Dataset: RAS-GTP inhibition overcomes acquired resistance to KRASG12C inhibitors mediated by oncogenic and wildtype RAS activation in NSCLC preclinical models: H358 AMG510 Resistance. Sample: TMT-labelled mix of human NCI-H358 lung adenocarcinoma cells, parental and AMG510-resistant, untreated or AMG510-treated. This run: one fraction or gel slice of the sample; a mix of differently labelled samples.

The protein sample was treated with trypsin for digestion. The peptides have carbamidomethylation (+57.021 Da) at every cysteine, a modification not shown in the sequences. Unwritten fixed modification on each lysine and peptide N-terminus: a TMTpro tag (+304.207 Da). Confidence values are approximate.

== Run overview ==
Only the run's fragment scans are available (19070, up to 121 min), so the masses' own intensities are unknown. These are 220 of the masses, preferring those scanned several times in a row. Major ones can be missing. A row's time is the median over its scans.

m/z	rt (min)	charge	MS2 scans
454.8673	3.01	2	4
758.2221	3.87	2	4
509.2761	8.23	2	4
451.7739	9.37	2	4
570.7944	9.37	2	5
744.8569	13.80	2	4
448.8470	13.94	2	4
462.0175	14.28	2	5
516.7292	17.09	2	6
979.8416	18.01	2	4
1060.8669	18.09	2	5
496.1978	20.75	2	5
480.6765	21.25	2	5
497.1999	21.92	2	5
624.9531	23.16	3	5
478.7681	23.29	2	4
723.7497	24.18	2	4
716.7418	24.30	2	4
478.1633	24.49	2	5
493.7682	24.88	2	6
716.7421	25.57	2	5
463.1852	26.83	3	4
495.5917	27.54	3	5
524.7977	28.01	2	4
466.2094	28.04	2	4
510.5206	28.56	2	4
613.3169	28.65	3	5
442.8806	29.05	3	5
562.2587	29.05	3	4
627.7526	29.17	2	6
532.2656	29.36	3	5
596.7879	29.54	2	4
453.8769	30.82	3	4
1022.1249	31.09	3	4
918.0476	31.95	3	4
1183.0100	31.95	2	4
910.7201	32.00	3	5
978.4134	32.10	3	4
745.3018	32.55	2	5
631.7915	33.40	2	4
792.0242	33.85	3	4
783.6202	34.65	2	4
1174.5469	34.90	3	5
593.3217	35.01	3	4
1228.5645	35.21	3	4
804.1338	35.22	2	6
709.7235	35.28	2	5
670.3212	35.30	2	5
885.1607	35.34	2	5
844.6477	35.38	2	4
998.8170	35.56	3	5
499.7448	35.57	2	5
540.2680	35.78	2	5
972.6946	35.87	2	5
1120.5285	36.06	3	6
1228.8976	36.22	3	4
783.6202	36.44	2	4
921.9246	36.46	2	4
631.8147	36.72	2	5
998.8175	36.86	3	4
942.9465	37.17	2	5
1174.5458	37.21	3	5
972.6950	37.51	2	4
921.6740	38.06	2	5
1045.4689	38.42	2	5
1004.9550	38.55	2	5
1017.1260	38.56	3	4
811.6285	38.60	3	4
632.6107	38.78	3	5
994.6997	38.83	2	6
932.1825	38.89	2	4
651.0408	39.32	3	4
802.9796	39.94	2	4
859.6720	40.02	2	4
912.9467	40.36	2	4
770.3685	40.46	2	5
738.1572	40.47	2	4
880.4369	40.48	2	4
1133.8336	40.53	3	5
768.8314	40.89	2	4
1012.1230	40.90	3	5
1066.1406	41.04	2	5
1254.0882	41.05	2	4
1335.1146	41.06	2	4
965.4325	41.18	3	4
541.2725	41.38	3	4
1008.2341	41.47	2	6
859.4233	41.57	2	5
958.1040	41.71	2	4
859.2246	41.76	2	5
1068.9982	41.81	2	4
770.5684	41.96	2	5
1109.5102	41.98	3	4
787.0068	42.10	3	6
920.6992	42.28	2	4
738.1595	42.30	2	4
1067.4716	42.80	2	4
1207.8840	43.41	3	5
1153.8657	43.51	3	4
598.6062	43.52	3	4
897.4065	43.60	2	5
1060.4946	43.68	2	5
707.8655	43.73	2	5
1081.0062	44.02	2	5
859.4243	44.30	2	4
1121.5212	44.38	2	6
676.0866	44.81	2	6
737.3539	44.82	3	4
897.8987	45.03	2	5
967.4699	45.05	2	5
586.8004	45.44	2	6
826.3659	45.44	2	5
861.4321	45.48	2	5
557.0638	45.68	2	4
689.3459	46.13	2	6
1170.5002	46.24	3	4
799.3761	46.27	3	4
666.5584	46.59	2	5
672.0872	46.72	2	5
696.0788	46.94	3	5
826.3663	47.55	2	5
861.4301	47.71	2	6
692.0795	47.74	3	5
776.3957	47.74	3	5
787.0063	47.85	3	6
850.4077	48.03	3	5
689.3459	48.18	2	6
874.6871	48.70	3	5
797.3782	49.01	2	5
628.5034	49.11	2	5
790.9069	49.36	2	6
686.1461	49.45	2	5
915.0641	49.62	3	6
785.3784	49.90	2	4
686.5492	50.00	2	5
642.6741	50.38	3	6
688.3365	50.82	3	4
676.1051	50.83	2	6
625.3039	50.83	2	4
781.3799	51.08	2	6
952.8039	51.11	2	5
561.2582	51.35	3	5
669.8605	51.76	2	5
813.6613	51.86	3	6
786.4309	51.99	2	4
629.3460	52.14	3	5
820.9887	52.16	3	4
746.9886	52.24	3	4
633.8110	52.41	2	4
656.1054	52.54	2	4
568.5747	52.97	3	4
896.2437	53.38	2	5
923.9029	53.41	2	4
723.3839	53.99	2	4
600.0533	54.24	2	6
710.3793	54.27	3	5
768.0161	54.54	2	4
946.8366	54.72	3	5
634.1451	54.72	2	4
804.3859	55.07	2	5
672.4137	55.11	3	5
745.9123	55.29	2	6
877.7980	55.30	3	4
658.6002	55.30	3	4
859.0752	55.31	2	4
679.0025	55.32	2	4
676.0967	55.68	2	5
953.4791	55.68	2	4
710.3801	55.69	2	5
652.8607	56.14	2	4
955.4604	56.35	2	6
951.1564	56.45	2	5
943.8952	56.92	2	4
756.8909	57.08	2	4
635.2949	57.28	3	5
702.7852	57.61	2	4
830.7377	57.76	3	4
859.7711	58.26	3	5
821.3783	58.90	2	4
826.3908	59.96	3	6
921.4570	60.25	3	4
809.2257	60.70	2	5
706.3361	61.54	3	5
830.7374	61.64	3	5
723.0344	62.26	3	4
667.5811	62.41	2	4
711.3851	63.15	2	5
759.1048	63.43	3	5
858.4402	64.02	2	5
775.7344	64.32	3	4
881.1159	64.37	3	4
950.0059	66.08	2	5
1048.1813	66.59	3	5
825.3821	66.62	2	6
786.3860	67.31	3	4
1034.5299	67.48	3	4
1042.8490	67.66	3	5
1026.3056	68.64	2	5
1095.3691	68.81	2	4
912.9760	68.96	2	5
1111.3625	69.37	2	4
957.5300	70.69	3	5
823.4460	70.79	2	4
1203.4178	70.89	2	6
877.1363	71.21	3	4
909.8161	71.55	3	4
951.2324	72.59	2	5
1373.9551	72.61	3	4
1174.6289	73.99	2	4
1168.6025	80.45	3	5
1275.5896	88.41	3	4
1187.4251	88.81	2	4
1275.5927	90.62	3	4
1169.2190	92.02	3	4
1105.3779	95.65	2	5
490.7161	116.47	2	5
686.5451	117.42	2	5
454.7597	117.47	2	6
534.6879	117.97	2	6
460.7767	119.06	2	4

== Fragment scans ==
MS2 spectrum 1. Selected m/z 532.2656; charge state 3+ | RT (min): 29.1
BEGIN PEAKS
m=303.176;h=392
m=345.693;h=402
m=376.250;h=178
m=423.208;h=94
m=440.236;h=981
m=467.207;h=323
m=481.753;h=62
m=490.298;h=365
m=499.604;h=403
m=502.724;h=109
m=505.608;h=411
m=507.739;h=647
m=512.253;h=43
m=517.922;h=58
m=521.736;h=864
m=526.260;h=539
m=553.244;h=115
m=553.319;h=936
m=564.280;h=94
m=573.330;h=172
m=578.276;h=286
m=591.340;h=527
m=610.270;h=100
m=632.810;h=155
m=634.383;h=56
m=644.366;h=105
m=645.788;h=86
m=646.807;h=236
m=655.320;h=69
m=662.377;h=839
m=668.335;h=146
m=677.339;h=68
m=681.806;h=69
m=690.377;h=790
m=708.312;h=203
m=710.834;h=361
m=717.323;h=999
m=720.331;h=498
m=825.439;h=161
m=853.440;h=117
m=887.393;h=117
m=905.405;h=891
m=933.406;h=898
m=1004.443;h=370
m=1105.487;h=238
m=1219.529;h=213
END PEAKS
Fragment matches:
303.176	y2 +QR
440.236	y3 +H
553.319	y4 +L
690.377	y5 +H
345.693	y5²⁺
933.406	y6 +Y[Phospho]
467.207	y6²⁺
1004.443	y7 +A
502.724	y7²⁺
1105.487	y8 +T
553.244	y8²⁺
1219.529	y9 +N
610.270	y9²⁺
376.250	b1 +A
591.340	b3 +NT
662.377	b4 +A
905.405	b5 +Y[Phospho]
521.736	b6²⁺ +H
578.276	b7²⁺ +L
646.807	b8²⁺ +H
710.834	b9²⁺ +Q
423.208	y3-NH3
573.330	b3-H2O
644.366	b4-H2O
887.393	b5-H2O
634.383	a4
499.604	precursor-H3PO4³⁺
526.260	precursor-H2O³⁺
Candidate sequences:
- ANTAY[Phospho]HLHQR (0.99)
Source protein: Erbin (ERBIN, Q96RT1)

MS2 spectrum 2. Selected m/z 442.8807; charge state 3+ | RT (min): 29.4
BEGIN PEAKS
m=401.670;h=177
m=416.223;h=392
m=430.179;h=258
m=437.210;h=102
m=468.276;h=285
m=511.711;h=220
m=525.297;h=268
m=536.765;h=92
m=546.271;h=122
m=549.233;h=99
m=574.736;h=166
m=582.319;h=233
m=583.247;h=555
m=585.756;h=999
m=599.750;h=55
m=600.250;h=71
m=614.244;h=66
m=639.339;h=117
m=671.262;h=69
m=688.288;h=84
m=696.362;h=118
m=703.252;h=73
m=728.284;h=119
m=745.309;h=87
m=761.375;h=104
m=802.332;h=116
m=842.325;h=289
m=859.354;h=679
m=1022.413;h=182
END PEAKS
Fragment matches:
688.288	y5
745.309	y6 +G
802.332	y7 +G
401.670	y7²⁺
859.354	y8 +G
430.179	y8²⁺
468.276	b1 +Y
525.297	b2 +G
582.319	b3 +G
639.339	b4 +G
696.362	b5 +G
614.244	y4-NH3
671.262	y5-NH3
728.284	y6-NH3
842.325	y8-NH3
Candidate sequences:
- YGGGGY[Phospho]GRR (0.99)
Source protein: Serine/arginine-rich splicing factor 2 (SRSF2, Q01130)

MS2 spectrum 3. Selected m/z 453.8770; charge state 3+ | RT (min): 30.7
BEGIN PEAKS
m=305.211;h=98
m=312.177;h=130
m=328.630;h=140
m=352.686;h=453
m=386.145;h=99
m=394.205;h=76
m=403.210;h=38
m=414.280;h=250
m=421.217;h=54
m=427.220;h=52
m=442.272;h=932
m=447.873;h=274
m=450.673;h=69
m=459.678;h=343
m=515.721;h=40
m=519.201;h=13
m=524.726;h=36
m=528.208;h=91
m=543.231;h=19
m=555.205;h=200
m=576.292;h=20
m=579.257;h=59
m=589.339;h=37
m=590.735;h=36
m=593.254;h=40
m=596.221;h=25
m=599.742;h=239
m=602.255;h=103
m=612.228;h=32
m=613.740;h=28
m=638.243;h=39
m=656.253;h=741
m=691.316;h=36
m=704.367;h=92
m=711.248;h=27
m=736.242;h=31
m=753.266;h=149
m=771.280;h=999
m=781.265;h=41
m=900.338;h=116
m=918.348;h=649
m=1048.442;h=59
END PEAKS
Fragment matches:
312.177	y2 +HR
555.205	y3 +Y[Phospho]
656.253	y4 +T
328.630	y4²⁺
771.280	y5 +D
386.145	y5²⁺
918.348	y6 +F
459.678	y6²⁺
442.272	b1 +H
589.339	b2 +F
704.367	b3 +D
352.686	b3²⁺
403.210	b4²⁺ +T
1048.442	b5 +Y[Phospho]
524.726	b5²⁺
593.254	b6²⁺ +H
638.243	y4-H2O
753.266	y5-H2O
900.338	y6-H2O
450.673	y6-H2O²⁺
394.205	b4-H2O²⁺
515.721	b5-H2O²⁺
414.280	a1
421.217	precursor-H3PO4³⁺
447.873	precursor-H2O³⁺
305.211	whole tag
Candidate sequences:
- HFDTY[Phospho]HR (0.99)
Source protein: Plakophilin-2 (PKP2, Q99959)

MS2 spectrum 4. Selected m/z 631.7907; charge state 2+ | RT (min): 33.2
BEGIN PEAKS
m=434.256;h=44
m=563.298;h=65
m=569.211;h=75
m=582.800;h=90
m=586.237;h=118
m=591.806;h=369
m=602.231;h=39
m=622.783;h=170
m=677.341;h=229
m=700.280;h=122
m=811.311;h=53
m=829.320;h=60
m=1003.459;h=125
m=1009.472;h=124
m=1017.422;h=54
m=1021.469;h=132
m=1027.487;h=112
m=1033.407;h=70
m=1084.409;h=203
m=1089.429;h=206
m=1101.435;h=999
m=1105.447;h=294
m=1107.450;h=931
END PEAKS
Fragment matches:
586.237	y4
700.280	y5 +N
829.320	y6 +E
434.256	b1 +E
563.298	b2 +E
677.341	b3 +N
1017.422	b5 +PY[Phospho]
569.211	y4-NH3
811.311	y6-H2O
582.800	precursor-H3PO4²⁺
622.783	precursor-H2O²⁺
Candidate sequences:
- EENPY[Phospho]AR (0.99)
Source protein: Pituitary tumor-transforming gene 1 protein-interacting protein (PTTG1IP, P53801)

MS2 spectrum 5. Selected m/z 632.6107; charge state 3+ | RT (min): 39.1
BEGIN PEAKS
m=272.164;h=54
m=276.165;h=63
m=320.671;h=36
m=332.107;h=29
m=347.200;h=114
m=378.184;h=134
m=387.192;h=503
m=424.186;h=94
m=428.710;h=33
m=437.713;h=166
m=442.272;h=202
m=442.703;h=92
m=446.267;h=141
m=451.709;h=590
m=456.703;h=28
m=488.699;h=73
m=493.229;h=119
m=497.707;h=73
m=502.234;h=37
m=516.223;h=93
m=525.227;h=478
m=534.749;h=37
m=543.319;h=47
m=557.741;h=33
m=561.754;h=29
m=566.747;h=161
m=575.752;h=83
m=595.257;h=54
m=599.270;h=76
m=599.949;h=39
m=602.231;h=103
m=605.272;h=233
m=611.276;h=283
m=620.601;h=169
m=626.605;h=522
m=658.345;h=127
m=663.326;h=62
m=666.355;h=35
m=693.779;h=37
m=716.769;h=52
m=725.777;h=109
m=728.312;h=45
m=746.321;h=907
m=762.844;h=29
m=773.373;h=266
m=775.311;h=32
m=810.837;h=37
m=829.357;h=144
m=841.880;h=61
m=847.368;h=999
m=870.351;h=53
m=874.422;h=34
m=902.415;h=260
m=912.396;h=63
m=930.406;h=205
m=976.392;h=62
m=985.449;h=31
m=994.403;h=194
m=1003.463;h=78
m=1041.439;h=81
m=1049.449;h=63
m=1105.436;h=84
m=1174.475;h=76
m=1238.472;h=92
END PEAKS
Fragment matches:
276.165	y2 +TR
347.200	y3 +A
446.267	y4 +V
746.321	y6 +GY[Phospho]
847.368	y7 +T
424.186	y7²⁺
994.403	y8 +M[Oxidation]
497.707	y8²⁺
1238.472	y10 +DE
442.272	b1 +H
543.319	b2 +T
272.164	b2²⁺
658.345	b3 +D
773.373	b4 +D
387.192	b4²⁺
902.415	b5 +E
451.709	b5²⁺
1049.449	b6 +M[Oxidation]
525.227	b6²⁺
575.752	b7²⁺ +T
725.777	b9²⁺ +GY[Phospho]
775.311	b10²⁺ +V
810.837	b11²⁺ +A
728.312	y6-H2O
829.357	y7-H2O
930.406	y8-CH4SO
976.392	y8-H2O
488.699	y8-H2O²⁺
1105.436	y9-H2O
1174.475	y10-CH4SO
320.671	b3-H2O²⁺
378.184	b4-H2O²⁺
442.703	b5-H2O²⁺
985.449	b6-CH4SO
516.223	b6-H2O²⁺
566.747	b7-H2O²⁺
595.257	b8-H2O²⁺
716.769	b9-H2O²⁺
874.422	a5
599.949	precursor-H3PO4³⁺
611.276	precursor-CH4SO³⁺
626.605	precursor-H2O³⁺
332.107	internal TDD
Candidate sequences:
- HTDDEM[Oxidation]TGY[Phospho]VATR (0.99)
Source protein: Mitogen-activated protein kinase 14 (MAPK14, Q16539)

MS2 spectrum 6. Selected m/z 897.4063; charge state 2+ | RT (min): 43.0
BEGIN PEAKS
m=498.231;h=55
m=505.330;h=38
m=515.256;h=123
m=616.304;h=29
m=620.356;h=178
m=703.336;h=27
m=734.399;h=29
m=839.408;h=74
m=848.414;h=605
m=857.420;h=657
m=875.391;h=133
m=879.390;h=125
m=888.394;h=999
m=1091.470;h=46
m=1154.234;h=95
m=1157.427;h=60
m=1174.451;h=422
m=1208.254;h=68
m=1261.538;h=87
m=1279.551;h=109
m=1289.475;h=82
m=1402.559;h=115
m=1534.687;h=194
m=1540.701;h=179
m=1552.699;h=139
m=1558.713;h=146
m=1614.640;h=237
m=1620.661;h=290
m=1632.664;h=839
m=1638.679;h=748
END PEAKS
Fragment matches:
515.256	y4
616.304	y5 +T
703.336	y6 +S
1174.451	y9 +NNY[Phospho]
1289.475	y10 +D
1402.559	y11 +L
505.330	b2 +SL
620.356	b3 +D
734.399	b4 +N
1091.470	b6 +NY[Phospho]
1279.551	b8 +ST
498.231	y4-NH3
1157.427	y9-NH3
1261.538	b8-H2O
848.414	precursor-H3PO4²⁺
888.394	precursor-H2O²⁺
Candidate sequences:
- SLDNNY[Phospho]STPNER (0.99)
Source protein: Catenin delta-1 (CTNND1, O60716)

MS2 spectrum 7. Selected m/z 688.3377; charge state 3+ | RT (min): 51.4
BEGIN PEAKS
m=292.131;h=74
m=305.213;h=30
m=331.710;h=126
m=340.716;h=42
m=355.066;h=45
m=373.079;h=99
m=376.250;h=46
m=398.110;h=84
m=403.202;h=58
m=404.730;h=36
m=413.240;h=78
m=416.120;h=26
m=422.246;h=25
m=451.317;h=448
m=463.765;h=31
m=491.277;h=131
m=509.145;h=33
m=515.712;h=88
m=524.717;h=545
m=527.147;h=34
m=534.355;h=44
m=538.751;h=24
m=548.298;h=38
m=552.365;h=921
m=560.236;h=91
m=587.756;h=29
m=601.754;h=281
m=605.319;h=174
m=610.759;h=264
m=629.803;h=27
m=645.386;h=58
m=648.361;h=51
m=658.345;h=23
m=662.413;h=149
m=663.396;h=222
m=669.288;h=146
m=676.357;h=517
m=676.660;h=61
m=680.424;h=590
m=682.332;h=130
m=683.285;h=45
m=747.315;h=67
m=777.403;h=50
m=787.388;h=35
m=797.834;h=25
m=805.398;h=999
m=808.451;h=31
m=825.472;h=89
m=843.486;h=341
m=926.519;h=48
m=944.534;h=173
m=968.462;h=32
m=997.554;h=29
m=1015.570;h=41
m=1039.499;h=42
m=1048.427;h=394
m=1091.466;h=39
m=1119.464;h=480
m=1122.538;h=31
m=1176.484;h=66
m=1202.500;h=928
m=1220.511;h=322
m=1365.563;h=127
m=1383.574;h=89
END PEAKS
Fragment matches:
451.317	y1 +K
552.365	y2 +T
680.424	y3 +Q
340.716	y3²⁺
843.486	y4 +Y
422.246	y4²⁺
944.534	y5 +T
1015.570	y6 +A
629.803	y7²⁺ +Y[Phospho]
376.250	b1 +A
491.277	b2 +D
548.298	b3 +G
605.319	b4 +G
676.357	b5 +A
805.398	b6 +E
1048.427	b7 +Y[Phospho]
1119.464	b8 +A
1220.511	b9 +T
1383.574	b10 +Y
534.355	y2-H2O
662.413	y3-H2O
663.396	y3-NH3
331.710	y3-H2O²⁺
825.472	y4-H2O
413.240	y4-H2O²⁺
926.519	y5-H2O
463.765	y5-H2O²⁺
997.554	y6-H2O
658.345	b5-H2O
787.388	b6-H2O
1202.500	b9-H2O
1365.563	b10-H2O
648.361	a5
777.403	a6
1091.466	a8
682.332	precursor-H2O³⁺
355.066	internal EY[Phospho]-H2O
373.079	internal EY[Phospho]
398.110	internal Y[Phospho]AT-H2O
416.120	internal Y[Phospho]AT
305.213	whole tag
Candidate sequences:
- ADGGAEY[Phospho]ATYQTK (0.99)
Source protein: Isoform B of Membrane cofactor protein (CD46, P15529-2) (or a close relative)

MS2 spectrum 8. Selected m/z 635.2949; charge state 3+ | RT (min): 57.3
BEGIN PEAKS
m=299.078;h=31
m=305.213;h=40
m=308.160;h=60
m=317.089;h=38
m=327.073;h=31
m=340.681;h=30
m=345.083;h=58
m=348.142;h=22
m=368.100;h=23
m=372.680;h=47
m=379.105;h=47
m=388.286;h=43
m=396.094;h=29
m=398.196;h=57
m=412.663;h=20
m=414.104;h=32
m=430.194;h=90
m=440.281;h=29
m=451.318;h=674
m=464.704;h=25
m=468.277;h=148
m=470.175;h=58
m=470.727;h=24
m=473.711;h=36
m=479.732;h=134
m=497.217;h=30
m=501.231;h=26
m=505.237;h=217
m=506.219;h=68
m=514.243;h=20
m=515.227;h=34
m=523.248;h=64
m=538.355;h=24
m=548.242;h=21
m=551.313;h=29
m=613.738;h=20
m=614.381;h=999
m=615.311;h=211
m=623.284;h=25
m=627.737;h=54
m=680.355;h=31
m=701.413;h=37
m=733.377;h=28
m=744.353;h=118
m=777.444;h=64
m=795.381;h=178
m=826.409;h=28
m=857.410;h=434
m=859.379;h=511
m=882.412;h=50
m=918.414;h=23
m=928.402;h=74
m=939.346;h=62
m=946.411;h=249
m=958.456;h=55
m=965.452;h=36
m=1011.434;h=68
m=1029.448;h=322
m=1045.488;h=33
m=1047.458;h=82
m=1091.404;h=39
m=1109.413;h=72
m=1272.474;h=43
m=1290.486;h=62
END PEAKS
Fragment matches:
451.318	y1 +K
614.381	y2 +Y
857.410	y3 +Y[Phospho]
958.456	y4 +T
479.732	y4²⁺
1045.488	y5 +S
523.248	y5²⁺
468.277	b1 +Y
615.311	b2 +M[Oxidation]
744.353	b3 +E
859.379	b4 +D
946.411	b5 +S
1047.458	b6 +T
1290.486	b7 +Y[Phospho]
470.727	y4-H2O²⁺
514.243	y5-H2O²⁺
551.313	b2-CH4SO
680.355	b3-CH4SO
795.381	b4-CH4SO
882.412	b5-CH4SO
928.402	b5-H2O
1029.448	b6-H2O
1272.474	b7-H2O
440.281	a1
918.414	a5
317.089	internal TY[Phospho]-CO
327.073	internal TY[Phospho]-H2O
345.083	internal TY[Phospho]
305.213	whole tag
Candidate sequences:
- YM[Oxidation]EDSTY[Phospho]YK (0.99)
Source protein: Focal adhesion kinase 1 (PTK2, Q05397)

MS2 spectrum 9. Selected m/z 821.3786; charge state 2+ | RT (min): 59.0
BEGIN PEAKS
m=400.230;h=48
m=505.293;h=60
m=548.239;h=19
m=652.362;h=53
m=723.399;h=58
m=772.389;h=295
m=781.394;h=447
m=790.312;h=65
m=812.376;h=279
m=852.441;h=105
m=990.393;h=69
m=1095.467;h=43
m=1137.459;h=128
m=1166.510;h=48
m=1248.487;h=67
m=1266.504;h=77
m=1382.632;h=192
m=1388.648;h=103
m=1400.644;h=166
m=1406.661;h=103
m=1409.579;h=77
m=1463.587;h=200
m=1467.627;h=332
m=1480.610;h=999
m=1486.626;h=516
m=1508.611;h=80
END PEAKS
Fragment matches:
790.312	y6
990.393	y8 +AE
1137.459	y9 +F
1266.504	y10 +E
505.293	b2 +AE
652.362	b3 +F
723.399	b4 +A
852.441	b5 +E
1095.467	b6 +Y[Phospho]
1166.510	b7 +A
1467.627	b10 +SVD
1248.487	y10-H2O
772.389	precursor-H3PO4²⁺
812.376	precursor-H2O²⁺
Candidate sequences:
- AEFAEY[Phospho]ASVDR (0.99)
Source protein: Phosphoprotein associated with glycosphingolipid-enriched microdomains 1 (PAG1, Q9NWQ8)

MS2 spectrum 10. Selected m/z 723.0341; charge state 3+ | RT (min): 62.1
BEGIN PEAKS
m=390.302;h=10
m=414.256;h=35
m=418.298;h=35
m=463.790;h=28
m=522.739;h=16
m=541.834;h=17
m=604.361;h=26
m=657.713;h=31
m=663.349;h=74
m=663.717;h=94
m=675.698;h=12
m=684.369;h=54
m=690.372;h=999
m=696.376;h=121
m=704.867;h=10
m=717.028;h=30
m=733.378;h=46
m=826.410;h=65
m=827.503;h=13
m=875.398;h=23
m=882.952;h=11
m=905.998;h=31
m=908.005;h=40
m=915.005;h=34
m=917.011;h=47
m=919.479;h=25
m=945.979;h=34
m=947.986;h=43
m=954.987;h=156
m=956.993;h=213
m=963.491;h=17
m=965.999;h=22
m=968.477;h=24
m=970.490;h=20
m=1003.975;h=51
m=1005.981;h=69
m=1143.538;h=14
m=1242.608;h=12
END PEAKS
Fragment matches:
827.503	y4
414.256	y4²⁺
463.790	y5²⁺ +V
541.834	y7²⁺ +GV
663.349	y8²⁺ +Y[Phospho]
875.398	y12²⁺
418.298	b1 +I
604.361	b3 +GE
968.477	b11²⁺
704.867	y9-H3PO4²⁺
733.378	y10-H3PO4²⁺
826.410	y12-H3PO4²⁺
1143.538	b8-H3PO4
1242.608	b9-H3PO4
390.302	a1
690.372	precursor-H3PO4³⁺
717.028	precursor-H2O³⁺
Candidate sequences:
- IGEGT[Phospho]Y[Phospho]GVVYKGR (0.99)
Source protein: Cyclin-dependent kinase 1 (CDK1, P06493)

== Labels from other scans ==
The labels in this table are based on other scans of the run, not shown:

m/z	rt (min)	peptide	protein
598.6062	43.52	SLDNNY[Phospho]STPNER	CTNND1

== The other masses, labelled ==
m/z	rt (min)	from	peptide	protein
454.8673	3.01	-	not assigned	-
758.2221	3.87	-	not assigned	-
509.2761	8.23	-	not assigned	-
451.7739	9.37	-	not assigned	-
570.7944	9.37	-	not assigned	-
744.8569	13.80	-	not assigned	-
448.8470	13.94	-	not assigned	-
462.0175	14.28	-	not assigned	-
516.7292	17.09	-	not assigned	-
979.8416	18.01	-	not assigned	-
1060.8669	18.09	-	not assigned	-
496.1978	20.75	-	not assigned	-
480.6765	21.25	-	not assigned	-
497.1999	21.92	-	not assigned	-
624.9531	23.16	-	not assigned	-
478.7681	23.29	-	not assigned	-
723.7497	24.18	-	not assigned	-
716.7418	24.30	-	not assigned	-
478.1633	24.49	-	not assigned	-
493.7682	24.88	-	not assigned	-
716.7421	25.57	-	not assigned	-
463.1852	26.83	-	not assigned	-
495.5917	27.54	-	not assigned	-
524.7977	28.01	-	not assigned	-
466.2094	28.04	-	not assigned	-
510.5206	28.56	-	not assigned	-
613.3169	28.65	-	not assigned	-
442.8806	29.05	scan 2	YGGGGY[Phospho]GRR	SRSF2
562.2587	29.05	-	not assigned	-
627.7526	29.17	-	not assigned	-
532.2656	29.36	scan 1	ANTAY[Phospho]HLHQR	ERBIN
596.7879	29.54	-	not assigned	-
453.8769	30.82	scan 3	HFDTY[Phospho]HR	PKP2
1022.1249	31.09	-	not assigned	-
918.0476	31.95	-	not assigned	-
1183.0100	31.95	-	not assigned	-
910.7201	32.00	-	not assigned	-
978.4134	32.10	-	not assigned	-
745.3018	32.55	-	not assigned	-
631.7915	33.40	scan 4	EENPY[Phospho]AR	PTTG1IP
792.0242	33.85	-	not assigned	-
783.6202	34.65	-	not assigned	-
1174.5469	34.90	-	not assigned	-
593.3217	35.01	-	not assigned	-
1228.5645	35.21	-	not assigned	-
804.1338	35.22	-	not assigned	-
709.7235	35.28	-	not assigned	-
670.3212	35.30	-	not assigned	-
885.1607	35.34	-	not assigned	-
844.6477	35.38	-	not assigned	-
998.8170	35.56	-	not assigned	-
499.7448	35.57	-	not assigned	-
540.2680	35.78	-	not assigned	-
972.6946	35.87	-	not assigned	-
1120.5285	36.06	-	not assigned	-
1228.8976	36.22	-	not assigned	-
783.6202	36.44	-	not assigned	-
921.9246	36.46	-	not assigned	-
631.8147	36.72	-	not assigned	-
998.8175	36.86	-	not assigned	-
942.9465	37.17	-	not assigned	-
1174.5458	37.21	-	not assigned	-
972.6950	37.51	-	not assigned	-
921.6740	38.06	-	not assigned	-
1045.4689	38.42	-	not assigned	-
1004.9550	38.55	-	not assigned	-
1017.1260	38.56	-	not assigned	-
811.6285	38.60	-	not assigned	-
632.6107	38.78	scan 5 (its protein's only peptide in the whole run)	HTDDEM[Oxidation]TGY[Phospho]VATR	MAPK14 (rests on one peptide)
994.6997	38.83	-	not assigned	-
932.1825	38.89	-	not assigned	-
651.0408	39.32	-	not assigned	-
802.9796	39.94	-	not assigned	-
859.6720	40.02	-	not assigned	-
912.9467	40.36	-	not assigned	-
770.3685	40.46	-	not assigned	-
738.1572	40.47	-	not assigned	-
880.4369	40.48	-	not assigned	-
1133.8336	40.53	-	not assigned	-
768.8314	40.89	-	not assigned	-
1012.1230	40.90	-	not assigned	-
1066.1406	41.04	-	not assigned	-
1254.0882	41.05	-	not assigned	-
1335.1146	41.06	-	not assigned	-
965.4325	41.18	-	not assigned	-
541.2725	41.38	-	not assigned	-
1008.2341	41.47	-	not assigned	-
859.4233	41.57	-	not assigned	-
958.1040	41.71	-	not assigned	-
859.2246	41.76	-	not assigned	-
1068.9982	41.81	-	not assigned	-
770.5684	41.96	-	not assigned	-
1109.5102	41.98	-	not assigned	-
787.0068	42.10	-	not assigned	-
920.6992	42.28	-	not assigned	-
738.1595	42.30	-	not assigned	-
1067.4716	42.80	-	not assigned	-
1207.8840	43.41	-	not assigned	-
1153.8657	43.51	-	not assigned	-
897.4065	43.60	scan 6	SLDNNY[Phospho]STPNER	CTNND1
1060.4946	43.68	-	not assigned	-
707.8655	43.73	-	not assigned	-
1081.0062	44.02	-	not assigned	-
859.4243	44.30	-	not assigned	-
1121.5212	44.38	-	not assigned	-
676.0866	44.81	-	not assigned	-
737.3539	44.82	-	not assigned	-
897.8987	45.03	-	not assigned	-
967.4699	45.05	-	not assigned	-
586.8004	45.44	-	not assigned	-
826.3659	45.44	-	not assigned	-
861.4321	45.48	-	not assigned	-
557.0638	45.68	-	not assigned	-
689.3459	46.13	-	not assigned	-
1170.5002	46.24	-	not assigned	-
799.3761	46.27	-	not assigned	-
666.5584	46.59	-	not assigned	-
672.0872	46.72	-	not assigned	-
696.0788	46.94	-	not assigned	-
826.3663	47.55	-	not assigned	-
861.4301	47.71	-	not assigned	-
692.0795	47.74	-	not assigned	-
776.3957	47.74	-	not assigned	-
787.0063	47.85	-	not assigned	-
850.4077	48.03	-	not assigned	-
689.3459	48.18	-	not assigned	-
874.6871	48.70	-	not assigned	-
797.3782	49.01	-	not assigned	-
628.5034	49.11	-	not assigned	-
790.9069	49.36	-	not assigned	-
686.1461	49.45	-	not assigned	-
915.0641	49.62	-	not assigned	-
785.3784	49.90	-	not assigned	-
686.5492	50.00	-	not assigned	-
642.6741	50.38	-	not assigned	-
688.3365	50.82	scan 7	ADGGAEY[Phospho]ATYQTK	CD46 (or a close relative)
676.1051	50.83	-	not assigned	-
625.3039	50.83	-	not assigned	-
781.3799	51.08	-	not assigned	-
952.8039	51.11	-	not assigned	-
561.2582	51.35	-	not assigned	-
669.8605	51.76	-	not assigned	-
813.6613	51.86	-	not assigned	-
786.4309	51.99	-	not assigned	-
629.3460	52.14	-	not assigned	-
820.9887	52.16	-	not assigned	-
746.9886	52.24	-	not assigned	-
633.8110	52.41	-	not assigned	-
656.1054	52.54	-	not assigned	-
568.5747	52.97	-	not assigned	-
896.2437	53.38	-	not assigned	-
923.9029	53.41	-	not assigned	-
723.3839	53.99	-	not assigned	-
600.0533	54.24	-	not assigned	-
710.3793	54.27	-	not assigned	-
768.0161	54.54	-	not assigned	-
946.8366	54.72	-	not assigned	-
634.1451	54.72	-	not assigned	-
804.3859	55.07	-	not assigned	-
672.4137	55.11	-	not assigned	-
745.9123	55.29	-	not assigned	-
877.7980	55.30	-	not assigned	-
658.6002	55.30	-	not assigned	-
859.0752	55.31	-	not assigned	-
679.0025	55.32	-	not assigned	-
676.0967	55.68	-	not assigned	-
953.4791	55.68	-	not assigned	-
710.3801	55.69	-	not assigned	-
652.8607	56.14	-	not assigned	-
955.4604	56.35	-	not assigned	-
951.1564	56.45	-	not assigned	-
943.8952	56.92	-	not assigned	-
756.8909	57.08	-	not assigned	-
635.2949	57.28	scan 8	YM[Oxidation]EDSTY[Phospho]YK	PTK2
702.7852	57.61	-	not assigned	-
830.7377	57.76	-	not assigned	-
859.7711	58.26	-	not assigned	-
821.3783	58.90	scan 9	AEFAEY[Phospho]ASVDR	PAG1
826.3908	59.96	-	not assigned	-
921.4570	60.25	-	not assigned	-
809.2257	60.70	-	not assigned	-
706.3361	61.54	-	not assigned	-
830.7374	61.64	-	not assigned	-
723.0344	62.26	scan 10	IGEGT[Phospho]Y[Phospho]GVVYKGR	CDK1
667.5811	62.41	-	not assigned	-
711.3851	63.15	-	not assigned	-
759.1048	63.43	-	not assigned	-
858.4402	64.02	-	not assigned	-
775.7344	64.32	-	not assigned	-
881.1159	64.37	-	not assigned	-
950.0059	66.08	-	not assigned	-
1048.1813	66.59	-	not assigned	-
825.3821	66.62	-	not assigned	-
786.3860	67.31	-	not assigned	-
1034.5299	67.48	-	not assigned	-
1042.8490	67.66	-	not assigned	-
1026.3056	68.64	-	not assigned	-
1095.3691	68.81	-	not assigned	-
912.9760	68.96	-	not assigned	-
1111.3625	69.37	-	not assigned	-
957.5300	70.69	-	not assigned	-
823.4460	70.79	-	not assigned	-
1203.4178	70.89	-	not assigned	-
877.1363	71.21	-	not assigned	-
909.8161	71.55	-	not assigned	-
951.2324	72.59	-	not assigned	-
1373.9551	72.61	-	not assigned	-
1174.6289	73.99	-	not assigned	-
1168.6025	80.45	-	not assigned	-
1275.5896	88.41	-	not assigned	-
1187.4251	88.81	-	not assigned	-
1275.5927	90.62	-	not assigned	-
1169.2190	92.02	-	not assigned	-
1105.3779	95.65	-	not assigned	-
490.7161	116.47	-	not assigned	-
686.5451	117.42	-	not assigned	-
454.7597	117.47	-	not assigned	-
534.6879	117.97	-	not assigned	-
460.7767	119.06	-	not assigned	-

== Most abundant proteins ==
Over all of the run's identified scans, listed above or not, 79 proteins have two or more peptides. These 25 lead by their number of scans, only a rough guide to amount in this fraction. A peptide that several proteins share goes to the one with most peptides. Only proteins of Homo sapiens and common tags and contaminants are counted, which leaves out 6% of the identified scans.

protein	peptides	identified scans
Catenin delta-1 (CTNND1, O60716)	15	69
Phosphoprotein associated with glycosphingolipid-enriched microdomains 1 (PAG1, Q9NWQ8)	6	21
Focal adhesion kinase 1 (PTK2, Q05397)	2	20
Cyclin-dependent kinase 1 (CDK1, P06493)	3	19
Tyrosine-protein kinase Lyn (LYN, P07948)	3	16
Glycogen synthase kinase-3 beta (GSK3B, P49841) (or a close relative)	2	16
Plakophilin-4 (PKP4, Q99569)	8	13
Tyrosine-protein kinase Fyn (FYN, P06241)	6	13
Plakophilin-3 (PKP3, Q9Y446)	4	13
SH2 domain-containing adapter protein B (SHB, Q15464)	3	12
Hepatocyte growth factor receptor (MET, P08581)	2	12
Isoform B of Membrane cofactor protein (CD46, P15529-2) (or a close relative)	2	12
Erbin (ERBIN, Q96RT1)	4	11
Insulin-like growth factor 1 receptor (IGF1R, P08069)	3	11
Plakophilin-2 (PKP2, Q99959)	5	10
Desmoglein-2 (DSG2, Q14126)	2	10
RNA-binding motif protein, X chromosome (RBMX, P38159)	6	9
Protein kinase C delta type (PRKCD, Q05655)	5	9
Tyrosine-protein phosphatase non-receptor type 11 (PTPN11, Q06124)	4	9
Hornerin (HRNR, Q86YZ3), a common contaminant	6	8
Pituitary tumor-transforming gene 1 protein-interacting protein (PTTG1IP, P53801)	3	8
Palmitoyltransferase ZDHHC5 (ZDHHC5, Q9C0B5)	3	8
Heterogeneous nuclear ribonucleoprotein A1 (HNRNPA1, P09651)	2	8
GRB2-associated-binding protein 1 (GAB1, Q13480)	4	7
Protein 4.1 (EPB41, P11171)	2	7